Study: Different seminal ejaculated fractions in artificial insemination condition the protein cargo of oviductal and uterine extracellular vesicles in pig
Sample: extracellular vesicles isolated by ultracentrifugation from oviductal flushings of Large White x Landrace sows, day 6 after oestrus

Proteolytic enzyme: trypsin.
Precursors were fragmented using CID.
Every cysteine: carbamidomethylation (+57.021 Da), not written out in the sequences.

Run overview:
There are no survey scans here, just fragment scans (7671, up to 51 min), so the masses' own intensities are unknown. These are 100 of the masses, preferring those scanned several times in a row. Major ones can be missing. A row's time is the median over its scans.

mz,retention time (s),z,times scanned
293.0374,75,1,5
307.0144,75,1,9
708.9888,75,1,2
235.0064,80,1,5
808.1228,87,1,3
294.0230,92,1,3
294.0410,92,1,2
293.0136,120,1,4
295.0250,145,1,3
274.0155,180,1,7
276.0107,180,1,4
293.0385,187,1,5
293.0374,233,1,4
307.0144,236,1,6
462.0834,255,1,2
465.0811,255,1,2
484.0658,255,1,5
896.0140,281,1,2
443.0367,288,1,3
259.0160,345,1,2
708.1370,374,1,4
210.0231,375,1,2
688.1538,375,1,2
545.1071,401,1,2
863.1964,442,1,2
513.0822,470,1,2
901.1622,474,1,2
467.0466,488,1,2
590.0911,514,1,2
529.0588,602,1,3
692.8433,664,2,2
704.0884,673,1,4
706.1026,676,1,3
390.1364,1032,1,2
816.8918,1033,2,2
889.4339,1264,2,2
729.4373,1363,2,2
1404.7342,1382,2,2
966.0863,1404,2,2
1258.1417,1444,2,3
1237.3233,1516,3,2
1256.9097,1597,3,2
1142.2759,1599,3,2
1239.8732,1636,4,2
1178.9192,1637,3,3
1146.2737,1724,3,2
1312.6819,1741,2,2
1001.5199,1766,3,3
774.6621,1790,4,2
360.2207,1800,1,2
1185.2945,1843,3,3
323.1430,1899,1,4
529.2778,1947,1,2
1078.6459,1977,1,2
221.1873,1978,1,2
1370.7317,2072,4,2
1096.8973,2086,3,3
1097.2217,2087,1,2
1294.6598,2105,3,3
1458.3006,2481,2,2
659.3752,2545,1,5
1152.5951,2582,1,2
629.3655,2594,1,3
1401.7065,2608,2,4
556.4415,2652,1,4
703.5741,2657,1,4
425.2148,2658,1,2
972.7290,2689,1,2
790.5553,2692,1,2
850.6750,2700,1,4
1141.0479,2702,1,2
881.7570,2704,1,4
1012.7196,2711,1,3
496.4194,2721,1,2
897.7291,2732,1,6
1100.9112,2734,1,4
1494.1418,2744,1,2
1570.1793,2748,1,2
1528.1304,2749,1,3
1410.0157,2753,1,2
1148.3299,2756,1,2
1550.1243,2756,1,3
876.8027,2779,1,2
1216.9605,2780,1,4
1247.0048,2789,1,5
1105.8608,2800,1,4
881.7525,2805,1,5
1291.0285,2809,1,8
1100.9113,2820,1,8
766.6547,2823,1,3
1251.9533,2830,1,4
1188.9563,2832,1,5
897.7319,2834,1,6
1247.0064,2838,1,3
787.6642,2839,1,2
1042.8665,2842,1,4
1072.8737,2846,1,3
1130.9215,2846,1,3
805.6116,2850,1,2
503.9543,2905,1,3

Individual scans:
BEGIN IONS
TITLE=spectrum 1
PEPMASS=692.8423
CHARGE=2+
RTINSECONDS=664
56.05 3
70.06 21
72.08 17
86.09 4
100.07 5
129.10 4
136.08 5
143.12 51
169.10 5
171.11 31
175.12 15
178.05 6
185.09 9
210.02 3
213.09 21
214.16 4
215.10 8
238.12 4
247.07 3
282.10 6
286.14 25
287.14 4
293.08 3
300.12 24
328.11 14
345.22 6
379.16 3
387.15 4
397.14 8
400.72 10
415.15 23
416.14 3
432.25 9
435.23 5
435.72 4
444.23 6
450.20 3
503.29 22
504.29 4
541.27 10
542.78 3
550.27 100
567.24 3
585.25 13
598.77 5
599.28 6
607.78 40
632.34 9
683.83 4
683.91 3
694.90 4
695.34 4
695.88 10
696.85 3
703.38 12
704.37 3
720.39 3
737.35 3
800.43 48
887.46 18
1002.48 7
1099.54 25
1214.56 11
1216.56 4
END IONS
Matched peaks: 175.12 is y1+ +R, 345.22 is y3+ +GL, 432.25 is y4+ +S, 503.29 is y5+ +A, 632.34 is y6+ +E, 703.38 is y7+ +A, 800.43 is y8+ +P, 400.72 is y8++, 887.46 is y9+ +S, 444.23 is y9++, 1002.48 is y10+ +D, 1099.54 is y11+ +P, 550.27 is y11++, 1214.56 is y12+ +D, 607.78 is y12++, 171.11 is b2+ +AV, 286.14 is b3+ +D, 585.25 is b6+ +PDS, 435.23 is y9-H2O++, 435.72 is y9-NH3++, 541.27 is y11-H2O++, 598.77 is y12-H2O++, 599.28 is y12-NH3++, 567.24 is b6-H2O+, 143.12 is a2+, 683.83 is precursor-H2O++, 169.10 is internal-PA, 213.09 is internal-DP, 215.10 is internal-VD, 300.12 is internal-PDS, 328.11 is internal-DPD, 415.15 is internal-DPDS, 70.06 is P immonium, 72.08 is V immonium
Potential peptides:
1. AVDPDSPAEASGLR [99%]
Protein: Na(+)/H(+) exchange regulatory cofactor NHE-RF (NHERF1, A0A4X1SHQ2)

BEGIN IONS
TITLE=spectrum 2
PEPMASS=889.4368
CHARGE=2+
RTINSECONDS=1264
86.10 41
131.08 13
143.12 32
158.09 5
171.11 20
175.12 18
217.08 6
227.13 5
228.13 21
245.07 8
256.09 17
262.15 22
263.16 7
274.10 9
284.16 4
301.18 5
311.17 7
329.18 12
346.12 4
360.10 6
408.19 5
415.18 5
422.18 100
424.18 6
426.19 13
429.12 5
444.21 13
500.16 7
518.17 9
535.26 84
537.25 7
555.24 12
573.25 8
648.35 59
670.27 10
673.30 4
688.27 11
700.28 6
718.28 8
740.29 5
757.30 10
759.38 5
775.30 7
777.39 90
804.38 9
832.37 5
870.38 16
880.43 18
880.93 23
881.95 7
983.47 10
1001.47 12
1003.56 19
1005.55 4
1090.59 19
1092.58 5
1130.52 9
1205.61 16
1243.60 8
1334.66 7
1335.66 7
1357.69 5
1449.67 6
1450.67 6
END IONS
Matched peaks: 175.12 is y1+ +R, 262.15 is y2+ +S, 422.18 is y3+ +C, 535.26 is y4+ +I, 648.35 is y5+ +I, 777.39 is y6+ +E, 1003.56 is y8+ +LI, 1090.59 is y9+ +S, 1205.61 is y10+ +D, 1334.66 is y11+ +E, 1449.67 is y12+ +D, 804.38 is y14++ +GT, 171.11 is b2+ +GL, 228.13 is b3+ +G, 329.18 is b4+ +T, 444.21 is b5+ +D, 573.25 is b6+ +E, 688.27 is b7+ +D, 775.30 is b8+ +S, 1001.47 is b10+ +LI, 1130.52 is b11+ +E, 1243.60 is b12+ +I, 158.09 is y1-NH3+, 759.38 is y6-H2O+, 311.17 is b4-H2O+, 426.19 is b5-H2O+, 555.24 is b6-H2O+, 670.27 is b7-H2O+, 757.30 is b8-H2O+, 870.38 is b9-H2O+, 983.47 is b10-H2O+, 143.12 is a2+, 301.18 is a4+, 880.43 is precursor-H2O++, 880.93 is precursor-NH3++, 217.08 is internal-TD, 245.07 is internal-DE, 256.09 is internal-GTD-H2O, 274.10 is internal-GTD, 346.12 is internal-TDE, 360.10 is internal-DED, 86.10 is L/I immonium, 1335.66 is y11+ M+1, 1450.67 is y12+ M+1
Potential peptides:
1. GLGTDEDSLIEIICSR [99%]
Protein: Annexin A2 (ANXA2, P19620)

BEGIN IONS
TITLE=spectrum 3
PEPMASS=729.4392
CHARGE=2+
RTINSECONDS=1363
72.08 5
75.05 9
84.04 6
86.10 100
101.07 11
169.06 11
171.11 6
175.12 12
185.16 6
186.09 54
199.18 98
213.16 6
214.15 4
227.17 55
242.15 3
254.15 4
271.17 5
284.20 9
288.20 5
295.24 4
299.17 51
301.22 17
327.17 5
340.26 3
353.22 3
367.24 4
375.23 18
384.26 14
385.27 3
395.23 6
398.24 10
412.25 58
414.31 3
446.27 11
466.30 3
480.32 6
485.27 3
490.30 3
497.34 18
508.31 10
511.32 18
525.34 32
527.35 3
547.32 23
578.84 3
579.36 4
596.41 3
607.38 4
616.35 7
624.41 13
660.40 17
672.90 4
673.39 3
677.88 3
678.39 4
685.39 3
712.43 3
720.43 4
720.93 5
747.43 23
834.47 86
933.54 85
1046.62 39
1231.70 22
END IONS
Matched peaks: 175.12 is y1+ +R, 288.20 is y2+ +L, 375.23 is y3+ +S, 446.27 is y4+ +A, 547.32 is y5+ +T, 660.40 is y6+ +I, 747.43 is y7+ +S, 834.47 is y8+ +S, 933.54 is y9+ +V, 1046.62 is y10+ +I, 1231.70 is y12+ +GQ, 616.35 is y12++, 672.90 is y13++ +I, 227.17 is b2+ +LI, 284.20 is b3+ +G, 412.25 is b4+ +Q, 525.34 is b5+ +I, 624.41 is b6+ +V, 271.17 is y2-NH3+, 578.84 is y11-H2O++, 395.23 is b4-NH3+, 508.31 is b5-NH3+, 607.38 is b6-NH3+, 199.18 is a2+, 384.26 is a4+, 497.34 is a5+, 596.41 is a6+, 720.43 is precursor-H2O++, 720.93 is precursor-NH3++, 185.16 is internal-IV-CO, 186.09 is internal-GQ, 213.16 is internal-IV, 214.15 is internal-QI-CO, 242.15 is internal-QI, 299.17 is internal-IGQ, 398.24 is internal-GQIV, 72.08 is V immonium, 86.10 is L/I immonium, 101.07 is Q immonium
Potential peptides:
1. LIGQIVSSITASLR [99%]
Protein: Tubulin alpha-1A chain (TUBA1A, P02550)

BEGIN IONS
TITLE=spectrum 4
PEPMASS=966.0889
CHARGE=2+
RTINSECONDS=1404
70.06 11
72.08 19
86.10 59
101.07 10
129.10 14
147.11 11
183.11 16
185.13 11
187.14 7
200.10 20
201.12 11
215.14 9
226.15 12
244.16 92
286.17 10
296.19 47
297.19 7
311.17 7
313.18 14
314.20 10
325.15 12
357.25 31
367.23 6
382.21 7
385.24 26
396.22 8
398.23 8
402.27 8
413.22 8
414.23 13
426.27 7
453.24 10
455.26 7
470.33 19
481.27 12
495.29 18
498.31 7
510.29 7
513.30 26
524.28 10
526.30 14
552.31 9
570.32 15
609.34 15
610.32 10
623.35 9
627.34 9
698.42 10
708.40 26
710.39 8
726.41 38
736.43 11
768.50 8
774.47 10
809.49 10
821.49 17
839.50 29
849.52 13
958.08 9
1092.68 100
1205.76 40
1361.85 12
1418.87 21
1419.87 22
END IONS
Matched peaks: 147.11 is y1+ +K, 244.16 is y2+ +P, 357.25 is y3+ +L, 470.33 is y4+ +L, 768.50 is y7+ +QAV, 498.31 is y9++ +NI, 1092.68 is y10+ +P, 1205.76 is y11+ +L, 1361.85 is y13+ +GV, 1418.87 is y14+ +G, 809.49 is y16++ +AQ, 201.12 is b2+ +VT, 385.24 is b4+ +IA, 513.30 is b5+ +Q, 570.32 is b6+ +G, 627.34 is b7+ +G, 726.41 is b8+ +V, 839.50 is b9+ +L, 129.10 is y1-H2O+, 226.15 is y2-H2O+, 183.11 is b2-H2O+, 296.19 is b3-H2O+, 367.23 is b4-H2O+, 495.29 is b5-H2O+, 552.31 is b6-H2O+, 609.34 is b7-H2O+, 610.32 is b7-NH3+, 708.40 is b8-H2O+, 821.49 is b9-H2O+, 698.42 is a8+, 185.13 is internal-IA, 187.14 is internal-TI-CO, 200.10 is internal-AQ, 215.14 is internal-TI, 313.18 is internal-IAQ, 414.23 is internal-TIAQ, 453.24 is internal-PNIQ, 524.28 is internal-PNIQA, 623.35 is internal-PNIQAV, 70.06 is P immonium, 72.08 is V immonium, 86.10 is L/I immonium, 1419.87 is y14+ M+1
Potential peptides:
1. VTIAQGGVLPNIQAVLLPK [99%]
Protein: Histone H2A (A0A8D0Z2X7)

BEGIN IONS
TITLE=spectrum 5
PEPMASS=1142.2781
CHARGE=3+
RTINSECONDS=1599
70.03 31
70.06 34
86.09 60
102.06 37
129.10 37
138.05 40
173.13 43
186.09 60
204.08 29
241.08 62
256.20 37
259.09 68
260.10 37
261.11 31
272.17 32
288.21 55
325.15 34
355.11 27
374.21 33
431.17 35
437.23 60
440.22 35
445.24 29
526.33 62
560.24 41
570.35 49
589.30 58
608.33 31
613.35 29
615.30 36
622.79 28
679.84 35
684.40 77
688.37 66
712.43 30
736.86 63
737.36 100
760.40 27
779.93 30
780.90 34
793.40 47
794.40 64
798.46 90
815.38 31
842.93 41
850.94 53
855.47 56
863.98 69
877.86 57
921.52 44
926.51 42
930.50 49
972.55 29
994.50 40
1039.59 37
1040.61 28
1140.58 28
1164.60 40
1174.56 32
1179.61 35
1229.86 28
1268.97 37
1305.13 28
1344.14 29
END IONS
Matched peaks: 288.21 is y2+ +LR, 684.40 is y6+, 798.46 is y7+ +N, 926.51 is y8+ +Q, 1039.59 is y9+ +L, 863.98 is y15++, 526.33 is b5+, 712.43 is b7+ +SV, 679.84 is b12++, 736.86 is b13++ +N, 793.40 is b14++ +I, 855.47 is y15-NH3++, 374.21 is internal-IPY, 589.30 is internal-PYITN, 70.06 is P immonium, 86.09 is L/I immonium, 102.06 is E immonium, 737.36 is b13++ M+1
Potential peptides:
1. KGQVLSVCVEEENIIPYITNVLQNPDLALR [90%]
Protein: Clathrin heavy chain (A0A4X1SSY6)

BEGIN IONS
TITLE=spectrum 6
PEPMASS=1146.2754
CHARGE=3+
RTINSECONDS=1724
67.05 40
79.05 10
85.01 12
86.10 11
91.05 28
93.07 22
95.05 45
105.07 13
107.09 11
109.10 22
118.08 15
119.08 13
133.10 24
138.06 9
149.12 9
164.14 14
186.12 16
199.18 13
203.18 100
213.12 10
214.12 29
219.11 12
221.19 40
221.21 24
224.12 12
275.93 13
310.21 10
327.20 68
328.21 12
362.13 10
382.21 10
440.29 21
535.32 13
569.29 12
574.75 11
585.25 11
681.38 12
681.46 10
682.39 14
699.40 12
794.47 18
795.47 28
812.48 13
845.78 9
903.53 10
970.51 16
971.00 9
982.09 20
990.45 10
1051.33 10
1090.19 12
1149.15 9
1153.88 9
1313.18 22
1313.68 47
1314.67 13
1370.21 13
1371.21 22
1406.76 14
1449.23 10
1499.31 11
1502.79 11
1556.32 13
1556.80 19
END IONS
Matched peaks: 569.29 is y10++, 1313.18 is y24++, 214.12 is b2+ +NV, 327.20 is b3+ +L, 440.29 is b4+ +I, 699.40 is b7+ +TSA, 812.48 is b8+ +L, 681.38 is b7-H2O+, 682.39 is b7-NH3+, 794.47 is b8-H2O+, 795.47 is b8-NH3+, 1406.76 is b27-H2O++, 186.12 is a2+, 86.10 is L/I immonium, 1313.68 is y24++ M+1
Potential peptides:
1. NVLITSALPYVNNVPHLGNIIGCVLSADVFAR [60%]
2. none of these [40%]
Protein: Methionine--tRNA ligase, cytoplasmic (MARS1, A0A8D1RRY4), if the peptide is right

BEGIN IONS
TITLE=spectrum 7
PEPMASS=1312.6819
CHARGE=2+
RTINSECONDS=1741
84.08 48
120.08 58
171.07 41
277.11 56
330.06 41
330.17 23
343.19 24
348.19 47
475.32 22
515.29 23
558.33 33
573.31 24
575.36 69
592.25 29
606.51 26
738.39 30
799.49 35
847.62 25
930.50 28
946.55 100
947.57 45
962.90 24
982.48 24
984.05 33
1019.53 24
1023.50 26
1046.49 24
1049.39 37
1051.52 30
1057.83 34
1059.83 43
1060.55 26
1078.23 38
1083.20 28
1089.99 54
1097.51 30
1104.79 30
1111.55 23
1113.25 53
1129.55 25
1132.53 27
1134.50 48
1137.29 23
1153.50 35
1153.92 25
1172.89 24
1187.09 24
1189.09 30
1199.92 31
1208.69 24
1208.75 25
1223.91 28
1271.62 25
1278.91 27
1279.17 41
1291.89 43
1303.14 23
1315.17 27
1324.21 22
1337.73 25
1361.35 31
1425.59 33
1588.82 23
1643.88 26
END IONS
Matched peaks: 799.49 is y7+, 946.55 is y8+ +F, 1208.69 is y10+ +YV, 1337.73 is y11+ +E, 982.48 is b9+, 1129.55 is b10+ +F, 1111.55 is b10-H2O+
Potential peptides:
1. FELFSLSGTFGTEYVFPEVLLTK [90%]
Protein: CN hydrolase domain-containing protein (VNN2, A0A4X1V8P2)

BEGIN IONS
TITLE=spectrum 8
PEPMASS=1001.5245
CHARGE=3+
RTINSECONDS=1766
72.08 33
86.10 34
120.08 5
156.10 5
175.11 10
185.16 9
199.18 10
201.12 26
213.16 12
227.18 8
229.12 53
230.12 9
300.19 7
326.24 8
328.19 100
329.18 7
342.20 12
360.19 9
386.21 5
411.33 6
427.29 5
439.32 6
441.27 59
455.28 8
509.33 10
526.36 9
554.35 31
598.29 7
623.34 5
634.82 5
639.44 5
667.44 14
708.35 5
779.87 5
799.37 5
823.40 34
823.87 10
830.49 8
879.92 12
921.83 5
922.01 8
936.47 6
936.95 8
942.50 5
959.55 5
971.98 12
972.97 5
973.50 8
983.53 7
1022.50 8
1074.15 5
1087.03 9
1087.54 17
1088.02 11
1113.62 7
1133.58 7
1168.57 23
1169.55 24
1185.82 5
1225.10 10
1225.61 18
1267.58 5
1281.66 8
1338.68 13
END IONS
Matched peaks: 360.19 is y3+ +ANR, 823.40 is y7+, 779.87 is y14++, 879.92 is y16++ +LS, 936.47 is y17++ +L, 971.98 is y18++ +A, 1022.50 is y19++ +T, 1087.03 is y20++ +E, 1168.57 is y21++ +Y, 1225.10 is y22++ +L, 1281.66 is y23++ +L, 229.12 is b2+ +DL, 328.19 is b3+ +V, 441.27 is b4+ +I, 554.35 is b5+ +L, 667.44 is b6+ +L, 830.49 is b7+ +Y, 959.55 is b8+ +E, 708.35 is y6-H2O+, 1113.62 is b10-H2O+, 201.12 is a2+, 300.19 is a3+, 526.36 is a5+, 639.44 is a6+, 185.16 is internal-LV-CO, 213.16 is internal-LV, 326.24 is internal-LVI, 439.32 is internal-LVIL, 72.08 is V immonium, 86.10 is L/I immonium, 1225.61 is y22++ M+1
Potential peptides:
1. DLVILLYETALLSSGFSLEDPQTHANR [99%]
Protein: Heat shock protein HSP 90-alpha (HSP90AA1, O02705)

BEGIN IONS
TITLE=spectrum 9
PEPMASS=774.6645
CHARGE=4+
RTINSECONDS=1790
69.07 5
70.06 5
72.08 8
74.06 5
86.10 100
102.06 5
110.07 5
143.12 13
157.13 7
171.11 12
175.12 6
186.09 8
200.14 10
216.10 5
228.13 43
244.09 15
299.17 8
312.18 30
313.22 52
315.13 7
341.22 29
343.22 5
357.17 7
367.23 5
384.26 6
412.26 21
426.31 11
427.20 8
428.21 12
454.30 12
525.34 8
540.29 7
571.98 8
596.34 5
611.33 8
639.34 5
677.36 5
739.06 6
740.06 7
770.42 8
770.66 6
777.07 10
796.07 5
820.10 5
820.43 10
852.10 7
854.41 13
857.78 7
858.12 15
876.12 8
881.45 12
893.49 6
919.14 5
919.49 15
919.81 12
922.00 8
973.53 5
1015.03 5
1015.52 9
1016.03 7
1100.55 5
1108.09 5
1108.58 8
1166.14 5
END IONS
Matched peaks: 175.12 is y1+ +R, 312.18 is y2+ +H, 427.20 is y3+ +D, 540.29 is y4+ +I, 611.33 is y5+ +A, 854.41 is y7+ +NE, 571.98 is y16+++, 1015.03 is y19++ +DEA, 1108.09 is y21++ +SV, 739.06 is y21+++, 857.78 is y24+++ +NEL, 881.45 is y25+++ +A, 919.14 is y26+++ +L, 171.11 is b2+ +IG, 228.13 is b3+ +G, 341.22 is b4+ +I, 454.30 is b5+ +L, 525.34 is b6+ +A, 143.12 is a2+, 200.14 is a3+, 313.22 is a4+, 426.31 is a5+, 770.42 is precursor-NH3++++, 186.09 is internal-AN, 216.10 is internal-NE-CO, 244.09 is internal-NE, 299.17 is internal-LAN, 357.17 is internal-NEL, 412.26 is internal-ILAN, 428.21 is internal-LANE, 72.08 is V immonium, 86.10 is L/I immonium, 102.06 is E immonium, 110.07 is H immonium, 770.66 is precursor-NH3++++ M+1, 858.12 is y24+++ M+1, 1015.52 is y19++ M+1
Potential peptides:
1. IGGILANELSVDEAALHAAVIAINEAIDHR [90%]
Protein: Ras GTPase-activating-like protein IQGAP1 (ZNF774, A0A8D1QUC7)

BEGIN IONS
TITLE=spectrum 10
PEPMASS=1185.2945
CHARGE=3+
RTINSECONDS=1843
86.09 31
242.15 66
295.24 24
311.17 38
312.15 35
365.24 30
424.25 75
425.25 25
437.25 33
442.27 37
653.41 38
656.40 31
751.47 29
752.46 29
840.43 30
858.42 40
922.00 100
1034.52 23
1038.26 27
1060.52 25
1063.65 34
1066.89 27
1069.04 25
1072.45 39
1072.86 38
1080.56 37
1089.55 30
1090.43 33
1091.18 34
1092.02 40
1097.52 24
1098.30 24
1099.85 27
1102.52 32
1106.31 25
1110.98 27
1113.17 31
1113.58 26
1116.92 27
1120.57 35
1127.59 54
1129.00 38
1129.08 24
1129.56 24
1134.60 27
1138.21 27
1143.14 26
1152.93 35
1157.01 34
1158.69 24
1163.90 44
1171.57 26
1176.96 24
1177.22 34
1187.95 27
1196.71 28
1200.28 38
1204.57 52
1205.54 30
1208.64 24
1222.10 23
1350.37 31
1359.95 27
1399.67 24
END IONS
Matched peaks: 437.25 is y3+ +YVR, 858.42 is y7+, 1060.52 is y9+ +TT, 1204.57 is y11+ +GS, 242.15 is b2+ +IQ, 442.27 is b4+ +SI, 751.47 is b7+ +PLV, 1196.71 is b11+, 1399.67 is y13-NH3+, 311.17 is b3-H2O+, 312.15 is b3-NH3+, 424.25 is b4-H2O+, 425.25 is b4-NH3+, 86.09 is L/I immonium
Potential peptides:
1. IQSIPLVIGQFLEAVDQNTAIVGSTTGSNYYVR [90%]
Protein: 26S proteasome regulatory subunit 6B (PSMC4, A0A8D1JQW4)

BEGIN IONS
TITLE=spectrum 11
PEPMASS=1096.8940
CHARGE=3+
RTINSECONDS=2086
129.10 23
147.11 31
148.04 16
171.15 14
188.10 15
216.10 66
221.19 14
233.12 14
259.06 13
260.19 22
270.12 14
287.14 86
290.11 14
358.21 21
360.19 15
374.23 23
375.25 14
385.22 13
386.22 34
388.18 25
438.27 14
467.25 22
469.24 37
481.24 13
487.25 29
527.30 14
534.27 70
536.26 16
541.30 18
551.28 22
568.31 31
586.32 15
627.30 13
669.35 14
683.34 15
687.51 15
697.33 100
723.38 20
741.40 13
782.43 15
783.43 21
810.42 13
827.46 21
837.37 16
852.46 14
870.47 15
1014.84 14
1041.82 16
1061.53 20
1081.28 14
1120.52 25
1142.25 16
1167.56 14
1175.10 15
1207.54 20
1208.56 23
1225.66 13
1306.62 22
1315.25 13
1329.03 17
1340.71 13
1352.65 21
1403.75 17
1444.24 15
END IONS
Matched peaks: 147.11 is y1+ +K, 260.19 is y2+ +L, 534.27 is y4+ +CN, 697.33 is y5+ +Y, 810.42 is y6+ +L, 1120.52 is y8+ +M[+15.9949]Y, 1207.54 is y9+ +S, 1306.62 is y10+ +V, 216.10 is b2+ +TN, 287.14 is b3+ +A, 487.25 is b5+ +VT, 586.32 is b6+ +V, 870.47 is b10+, 1225.66 is b15+, 129.10 is y1-H2O+, 469.24 is b5-H2O+, 568.31 is b6-H2O+, 683.34 is b8-NH3+, 852.46 is b10-H2O+, 188.10 is a2+, 290.11 is internal-AAM[+15.9949]
Potential peptides:
1. TNAVTVGGVAAGIGGLELAAM[+15.9949]IVSM[+15.9949]YLYCNLK [90%]
Protein: Tetraspanin-1 (A0A8D1JIX7)

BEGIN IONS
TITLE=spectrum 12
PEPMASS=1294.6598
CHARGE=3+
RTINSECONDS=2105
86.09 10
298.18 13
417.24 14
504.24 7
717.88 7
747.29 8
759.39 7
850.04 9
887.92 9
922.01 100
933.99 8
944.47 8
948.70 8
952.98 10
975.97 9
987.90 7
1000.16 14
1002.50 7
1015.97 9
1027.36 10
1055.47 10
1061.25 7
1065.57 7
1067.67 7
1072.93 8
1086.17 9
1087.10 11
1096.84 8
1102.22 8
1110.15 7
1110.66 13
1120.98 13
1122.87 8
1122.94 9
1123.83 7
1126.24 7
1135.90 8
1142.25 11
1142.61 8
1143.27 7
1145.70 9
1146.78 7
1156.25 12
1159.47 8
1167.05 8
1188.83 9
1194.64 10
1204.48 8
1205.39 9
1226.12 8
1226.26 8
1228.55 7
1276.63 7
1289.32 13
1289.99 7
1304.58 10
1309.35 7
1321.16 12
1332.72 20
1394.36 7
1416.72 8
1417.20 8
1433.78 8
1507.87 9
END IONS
Matched peaks: 417.24 is y3+ +ELR, 759.39 is y6+ +DVQ, 1332.72 is y11+, 1433.78 is y12+ +T, 1142.61 is b10+, 1065.57 is b19++, 1416.72 is y12-NH3+, 86.09 is L/I immonium
Potential peptides:
1. DLLDDLKSELSGNFEQVILGMMTPTVLYDVQELR [60%]
2. none of these [40%]
Protein: Annexin A4 (ANXA4, P08132), if the peptide is right

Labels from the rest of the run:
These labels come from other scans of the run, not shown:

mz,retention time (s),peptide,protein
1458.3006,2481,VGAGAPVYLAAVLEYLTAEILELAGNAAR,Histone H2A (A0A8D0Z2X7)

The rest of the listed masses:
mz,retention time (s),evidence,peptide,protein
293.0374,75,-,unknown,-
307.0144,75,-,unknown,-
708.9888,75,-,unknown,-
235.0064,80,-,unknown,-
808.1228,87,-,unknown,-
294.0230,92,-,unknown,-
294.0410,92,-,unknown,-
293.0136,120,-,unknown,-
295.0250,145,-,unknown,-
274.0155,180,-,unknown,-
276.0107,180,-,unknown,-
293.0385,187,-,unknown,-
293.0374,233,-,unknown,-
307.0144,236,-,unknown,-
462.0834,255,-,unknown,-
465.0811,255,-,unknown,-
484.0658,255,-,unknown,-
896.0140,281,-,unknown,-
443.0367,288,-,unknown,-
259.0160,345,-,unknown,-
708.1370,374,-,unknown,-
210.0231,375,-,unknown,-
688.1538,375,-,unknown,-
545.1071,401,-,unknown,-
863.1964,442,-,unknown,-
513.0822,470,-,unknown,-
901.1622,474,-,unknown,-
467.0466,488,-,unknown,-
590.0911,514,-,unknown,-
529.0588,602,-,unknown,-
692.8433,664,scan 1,AVDPDSPAEASGLR,NHERF1
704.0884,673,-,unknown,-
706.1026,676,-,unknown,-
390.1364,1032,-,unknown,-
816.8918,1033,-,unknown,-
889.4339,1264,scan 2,GLGTDEDSLIEIICSR,ANXA2
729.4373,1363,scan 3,LIGQIVSSITASLR,TUBA1A
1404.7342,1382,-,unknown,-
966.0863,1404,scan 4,VTIAQGGVLPNIQAVLLPK,Histone H2A (A0A8D0Z2X7)
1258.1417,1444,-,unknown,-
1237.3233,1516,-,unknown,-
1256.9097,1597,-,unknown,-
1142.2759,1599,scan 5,KGQVLSVCVEEENIIPYITNVLQNPDLALR,Clathrin heavy chain (A0A4X1SSY6)
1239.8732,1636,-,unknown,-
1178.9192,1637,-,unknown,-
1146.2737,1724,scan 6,NVLITSALPYVNNVPHLGNIIGCVLSADVFAR (uncertain),"MARS1, if the peptide is right"
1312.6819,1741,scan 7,FELFSLSGTFGTEYVFPEVLLTK,VNN2
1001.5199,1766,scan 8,DLVILLYETALLSSGFSLEDPQTHANR,HSP90AA1
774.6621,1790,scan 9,IGGILANELSVDEAALHAAVIAINEAIDHR,ZNF774
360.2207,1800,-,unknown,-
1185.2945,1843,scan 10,IQSIPLVIGQFLEAVDQNTAIVGSTTGSNYYVR,PSMC4
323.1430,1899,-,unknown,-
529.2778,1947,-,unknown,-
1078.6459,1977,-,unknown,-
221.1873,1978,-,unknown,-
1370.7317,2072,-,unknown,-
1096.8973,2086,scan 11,TNAVTVGGVAAGIGGLELAAM[+15.9949]IVSM[+15.9949]YLYCNLK,Tetraspanin-1 (A0A8D1JIX7)
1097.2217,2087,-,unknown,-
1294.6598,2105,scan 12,DLLDDLKSELSGNFEQVILGMMTPTVLYDVQELR (uncertain),"ANXA4, if the peptide is right"
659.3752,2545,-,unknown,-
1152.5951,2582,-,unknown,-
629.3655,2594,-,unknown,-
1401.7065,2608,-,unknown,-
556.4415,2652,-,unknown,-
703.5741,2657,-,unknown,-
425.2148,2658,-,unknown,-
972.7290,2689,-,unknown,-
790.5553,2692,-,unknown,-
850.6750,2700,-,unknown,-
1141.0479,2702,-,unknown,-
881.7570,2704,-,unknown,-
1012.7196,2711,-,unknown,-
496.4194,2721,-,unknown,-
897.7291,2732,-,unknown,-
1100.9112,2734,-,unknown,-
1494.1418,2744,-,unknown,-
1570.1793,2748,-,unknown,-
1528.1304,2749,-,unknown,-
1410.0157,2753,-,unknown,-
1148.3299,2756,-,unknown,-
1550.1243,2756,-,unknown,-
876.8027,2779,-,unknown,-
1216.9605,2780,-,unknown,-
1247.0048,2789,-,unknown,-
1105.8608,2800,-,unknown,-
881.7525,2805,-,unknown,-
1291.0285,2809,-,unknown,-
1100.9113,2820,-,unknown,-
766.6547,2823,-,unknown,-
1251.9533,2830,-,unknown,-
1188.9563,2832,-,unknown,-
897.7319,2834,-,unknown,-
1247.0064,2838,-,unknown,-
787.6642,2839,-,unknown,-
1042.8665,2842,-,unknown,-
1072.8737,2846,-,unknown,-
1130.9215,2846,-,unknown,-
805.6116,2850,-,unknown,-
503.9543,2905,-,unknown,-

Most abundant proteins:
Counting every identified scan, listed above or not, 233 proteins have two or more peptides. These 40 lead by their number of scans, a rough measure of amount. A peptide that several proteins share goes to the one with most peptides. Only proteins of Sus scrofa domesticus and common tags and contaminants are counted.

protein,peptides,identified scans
"Major vault protein (MVP, A0A4X1TW99)",33,42
"Heat shock protein HSP 90-alpha (HSP90AA1, O02705)",29,38
Heat shock cognate 71 kDa protein isoform X1 (A0A480ECX1),25,36
"Tubulin beta chain (TUBB, Q767L7)",23,36
"Annexin A2 (ANXA2, P19620)",23,35
Annexin (A0A8D0ZKN2),20,27
"Tubulin alpha-1B chain (TUBA1B, Q2XVP4)",18,27
"Actin, cytoplasmic 1 (ACTB, Q6QAQ1)",16,25
Aldehyde dehydrogenase (A0A480J2W5),18,24
"Angiotensin-converting enzyme (ACE, F1RRW5)",21,22
Clathrin heavy chain (A0A4X1SSY6),19,22
"Transitional endoplasmic reticulum ATPase (VCP, P03974)",17,22
"Annexin A4 (ANXA4, P08132)",14,21
"Annexin A1 (ANXA1, P19619)",14,20
Histone H2A (A0A8D0Z2X7),11,20
Calcium-transporting ATPase (A0A8D1L1N1),15,19
"Oviduct-specific glycoprotein (OVGP1, Q28990)",12,18
"Cytoplasmic dynein 1 heavy chain 1 (DYNC1H1, A0A287B9W3)",15,17
Ig mu chain C region (A0A8D0SB03),10,15
PDZ domain-containing protein (A0A8D1WNQ8),13,14
Myosin-9 (A0A480IXC3),13,14
"Elongation factor 1-alpha (EEF1A, Q0PY11)",12,14
"Hemoglobin subunit beta (HBB, P02067)",11,14
Ezrin (A0A480UUL9),11,14
"Na(+)/H(+) exchange regulatory cofactor NHE-RF (NHERF1, A0A4X1SHQ2)",11,13
"Glyceraldehyde-3-phosphate dehydrogenase (GAPDH, P00355)",9,13
"Albumin (ALB, P08835)",11,12
Bifunctional glutamate/proline--tRNA ligase (A0A480K0L8),11,11
"Heat shock 70 kDa protein 1B (HSPA1B, Q6S4N2)",9,11
"Endoplasmin (HSP90B1, Q29092)",10,10
Annexin (A0A480XZU6),10,10
"Heat shock protein beta-1 (HSPB1, Q5S1U1)",8,10
"Large ribosomal subunit protein uL10 (RPLP0, Q29214)",8,10
"Guanine nucleotide binding protein (G protein), beta polypeptide 1 (GNB1, A0A0B8RZJ8)",8,10
"Hemoglobin subunit alpha (HBA, P01965)",5,10
"14-3-3 protein epsilon (CRK, A0A8D0U348)",8,9
"Keratin, type I cytoskeletal 19 (A0A480NN13)",8,9
"Aminopeptidase N (ANPEP, P15145)",7,9
"Guanine nucleotide-binding protein G(i) subunit alpha-2 (GNAI2, Q06AS6)",7,9
"Ras GTPase-activating-like protein IQGAP1 (ZNF774, A0A8D1QUC7)",5,9